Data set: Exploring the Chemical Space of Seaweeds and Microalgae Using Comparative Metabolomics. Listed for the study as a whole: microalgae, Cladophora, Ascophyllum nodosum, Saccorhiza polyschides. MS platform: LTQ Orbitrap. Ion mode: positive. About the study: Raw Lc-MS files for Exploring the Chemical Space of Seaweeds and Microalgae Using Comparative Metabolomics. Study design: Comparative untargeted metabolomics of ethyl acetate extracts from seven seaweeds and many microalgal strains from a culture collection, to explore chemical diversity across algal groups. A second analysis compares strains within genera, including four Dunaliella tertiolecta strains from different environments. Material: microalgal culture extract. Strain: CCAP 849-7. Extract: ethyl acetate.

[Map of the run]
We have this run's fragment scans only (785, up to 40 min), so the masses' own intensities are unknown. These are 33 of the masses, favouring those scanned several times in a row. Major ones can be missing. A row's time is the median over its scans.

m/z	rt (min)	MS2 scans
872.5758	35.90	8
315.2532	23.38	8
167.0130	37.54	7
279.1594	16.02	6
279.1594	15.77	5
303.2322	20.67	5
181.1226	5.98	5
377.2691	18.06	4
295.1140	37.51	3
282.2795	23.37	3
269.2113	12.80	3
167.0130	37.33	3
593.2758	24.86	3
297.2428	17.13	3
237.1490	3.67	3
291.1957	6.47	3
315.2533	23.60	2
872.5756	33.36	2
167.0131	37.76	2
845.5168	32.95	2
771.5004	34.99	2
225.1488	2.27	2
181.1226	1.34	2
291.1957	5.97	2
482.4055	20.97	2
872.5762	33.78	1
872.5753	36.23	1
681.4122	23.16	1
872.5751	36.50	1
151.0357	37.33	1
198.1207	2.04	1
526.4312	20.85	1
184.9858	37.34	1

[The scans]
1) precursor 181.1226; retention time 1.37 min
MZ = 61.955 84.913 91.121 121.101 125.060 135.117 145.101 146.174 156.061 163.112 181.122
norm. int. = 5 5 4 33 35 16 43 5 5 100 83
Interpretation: Fragments: 163.112 C11H15O+, 145.101 C11H13+, 125.060 C7H9O2+, 121.101 C9H13+. Likely formula C11H16O2 ([M+H]+, ion C11H17O2+). Estimated probability 0.88.
Candidates for C11H16O2 [M+H]+, with the chance of each: 10% 3-methyl-1-(7-oxabicyclo[2.2.1]heptan-2-yl)but-2-en-1-one, CC(C)=CC(=O)C1CC2CCC1O2 | 6% 2,2-dimethyl-5,6,7,8-tetrahydro-3H-chromen-4-one, CC1(C)CC(=O)C2=C(CCCC2)O1 | 3% CC(C)=CC(=O)CC1CCCC1=O (in silico) | 81% none of these

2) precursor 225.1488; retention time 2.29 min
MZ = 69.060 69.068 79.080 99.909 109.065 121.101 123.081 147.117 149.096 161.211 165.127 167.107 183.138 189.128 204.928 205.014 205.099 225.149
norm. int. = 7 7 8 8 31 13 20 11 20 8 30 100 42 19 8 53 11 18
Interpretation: Likely formula C13H20O3 ([M+H]+, ion C13H21O3+). Estimated probability 0.92.

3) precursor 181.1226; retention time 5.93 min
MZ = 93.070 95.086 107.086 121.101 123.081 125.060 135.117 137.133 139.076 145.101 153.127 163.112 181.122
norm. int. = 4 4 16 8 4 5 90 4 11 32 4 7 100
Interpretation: [M+H]+ of C11H16O2. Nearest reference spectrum Dihydroactinidiolide, CC1(C)CCCC2(C)OC(=O)C=C12; the fit is partial, so an isomer is as likely. Compound class: Organoheterocyclic compounds > Benzofurans.

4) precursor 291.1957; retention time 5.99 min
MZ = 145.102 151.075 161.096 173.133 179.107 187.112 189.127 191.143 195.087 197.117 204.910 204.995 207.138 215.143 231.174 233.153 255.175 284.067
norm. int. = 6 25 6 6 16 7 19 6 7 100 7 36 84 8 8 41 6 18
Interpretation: Likely formula C18H26O3 ([M+H]+, ion C18H27O3+). Estimated probability 0.85.

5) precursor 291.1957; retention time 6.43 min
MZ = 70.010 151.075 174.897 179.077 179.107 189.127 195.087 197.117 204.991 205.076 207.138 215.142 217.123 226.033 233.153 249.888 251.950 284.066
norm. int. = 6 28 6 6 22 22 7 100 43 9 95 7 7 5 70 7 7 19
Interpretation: Likely formula C18H26O3 ([M+H]+, ion C18H27O3+). Estimated probability 0.86.

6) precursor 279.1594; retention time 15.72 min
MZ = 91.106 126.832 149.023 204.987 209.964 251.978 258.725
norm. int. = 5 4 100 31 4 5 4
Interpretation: Likely formula C16H22O4 ([M+H]+, ion C16H23O4+). Estimated probability 0.87. Class: Benzene and substituted derivatives.
Candidates for C16H22O4 [M+H]+, with the chance of each: 4% Octyl hydrogen phthalate, CCCCCCCCOC(=O)c1ccccc1C(=O)O | 4% Diisobutyl phthalate, CC(C)COC(=O)c1ccccc1C(=O)OCC(C)C | 3% Dibutyl phthalate, CCCCOC(=O)c1ccccc1C(=O)OCCCC | 89% none of these

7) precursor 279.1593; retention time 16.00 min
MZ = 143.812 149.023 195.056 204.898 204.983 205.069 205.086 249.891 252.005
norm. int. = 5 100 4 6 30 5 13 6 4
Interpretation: Assigned product ions: 205.086 C12H13O3+, 149.023 C8H5O3+. [M+H]+ of C16H22O4; a weak lead is Dibutyl phthalate, CCCCOC(=O)c1ccccc1C(=O)OCCCC or something close to it. Estimated probability 0.65. Class: Benzene and substituted derivatives.
Candidates for C16H22O4 [M+H]+, with the chance of each: 43% Dibutyl phthalate, CCCCOC(=O)c1ccccc1C(=O)OCCCC | 7% Butyl isobutyl phthalate, CCCCOC(=O)c1ccccc1C(=O)OCC(C)C | 4% Diisobutyl phthalate, CC(C)COC(=O)c1ccccc1C(=O)OCC(C)C | 46% none of these

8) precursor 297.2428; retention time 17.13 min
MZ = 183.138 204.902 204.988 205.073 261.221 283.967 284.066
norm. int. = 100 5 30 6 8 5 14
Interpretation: Likely formula C18H32O3 ([M+H]+, ion C18H33O3+). Estimated probability 0.80.

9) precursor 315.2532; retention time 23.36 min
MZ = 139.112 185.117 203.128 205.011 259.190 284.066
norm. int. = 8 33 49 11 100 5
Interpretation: Level 3: C18H34O4 | [M+H]+ | Dibutyl sebacate or isomer | CCCCOC(=O)CCCCCCCCC(=O)OCCCC. Class: Lipids and lipid-like molecules > Fatty Acyls.

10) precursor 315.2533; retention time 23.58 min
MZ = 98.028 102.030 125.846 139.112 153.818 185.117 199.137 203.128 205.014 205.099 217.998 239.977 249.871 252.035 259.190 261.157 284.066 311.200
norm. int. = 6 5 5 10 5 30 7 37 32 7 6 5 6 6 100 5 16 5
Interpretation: [M+H]+ of C18H34O4; a weak lead is Dibutyl sebacate, CCCCOC(=O)CCCCCCCCC(=O)OCCCC or something close to it. Estimated probability 0.55. Class: Fatty Acyls. A better scan would help confirm this.
Candidates for C18H34O4 [M+H]+, with the chance of each: 35% Dibutyl sebacate, CCCCOC(=O)CCCCCCCCC(=O)OCCCC | 3% 10-octoxy-10-oxodecanoic acid, CCCCCCCCOC(=O)CCCCCCCCC(=O)O | 62% none of these

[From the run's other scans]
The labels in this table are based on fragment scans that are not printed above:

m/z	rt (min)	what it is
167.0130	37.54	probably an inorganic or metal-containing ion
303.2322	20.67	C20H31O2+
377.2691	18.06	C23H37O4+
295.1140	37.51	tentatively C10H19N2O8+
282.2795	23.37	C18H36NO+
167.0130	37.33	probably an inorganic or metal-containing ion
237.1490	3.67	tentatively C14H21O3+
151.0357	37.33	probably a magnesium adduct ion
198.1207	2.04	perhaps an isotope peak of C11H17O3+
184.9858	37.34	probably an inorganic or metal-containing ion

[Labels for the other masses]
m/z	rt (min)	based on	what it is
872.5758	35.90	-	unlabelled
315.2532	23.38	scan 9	tentatively Dibutyl sebacate or an isomer, C18H34O4 [M+H]+, usually a lab contaminant
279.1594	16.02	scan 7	tentatively Dibutyl phthalate or an isomer, C16H22O4 [M+H]+, usually a lab contaminant
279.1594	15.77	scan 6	probably C16H22O4 [M+H]+
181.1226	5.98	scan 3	tentatively Dihydroactinidiolide or an isomer, C11H16O2 [M+H]+
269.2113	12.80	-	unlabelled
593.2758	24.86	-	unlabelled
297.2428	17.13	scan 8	probably C18H32O3 [M+H]+
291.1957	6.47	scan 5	probably C18H26O3 [M+H]+
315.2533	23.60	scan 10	tentatively Dibutyl sebacate or an isomer, C18H34O4 [M+H]+, usually a lab contaminant
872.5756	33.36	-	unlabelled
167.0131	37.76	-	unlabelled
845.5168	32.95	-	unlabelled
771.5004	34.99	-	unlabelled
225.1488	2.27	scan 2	probably C13H20O3 [M+H]+
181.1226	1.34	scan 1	probably C11H16O2 [M+H]+
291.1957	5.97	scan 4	probably C18H26O3 [M+H]+
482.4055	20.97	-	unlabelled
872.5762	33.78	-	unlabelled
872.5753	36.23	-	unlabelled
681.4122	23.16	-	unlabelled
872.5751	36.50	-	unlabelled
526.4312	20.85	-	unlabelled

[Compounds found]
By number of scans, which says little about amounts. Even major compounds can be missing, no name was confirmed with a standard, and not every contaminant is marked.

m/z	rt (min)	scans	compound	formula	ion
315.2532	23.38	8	tentatively Dibutyl sebacate or an isomer, usually a lab contaminant	C18H34O4	[M+H]+
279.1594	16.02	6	tentatively Dibutyl phthalate or an isomer, usually a lab contaminant	C16H22O4	[M+H]+
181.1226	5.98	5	tentatively Dihydroactinidiolide or an isomer	C11H16O2	[M+H]+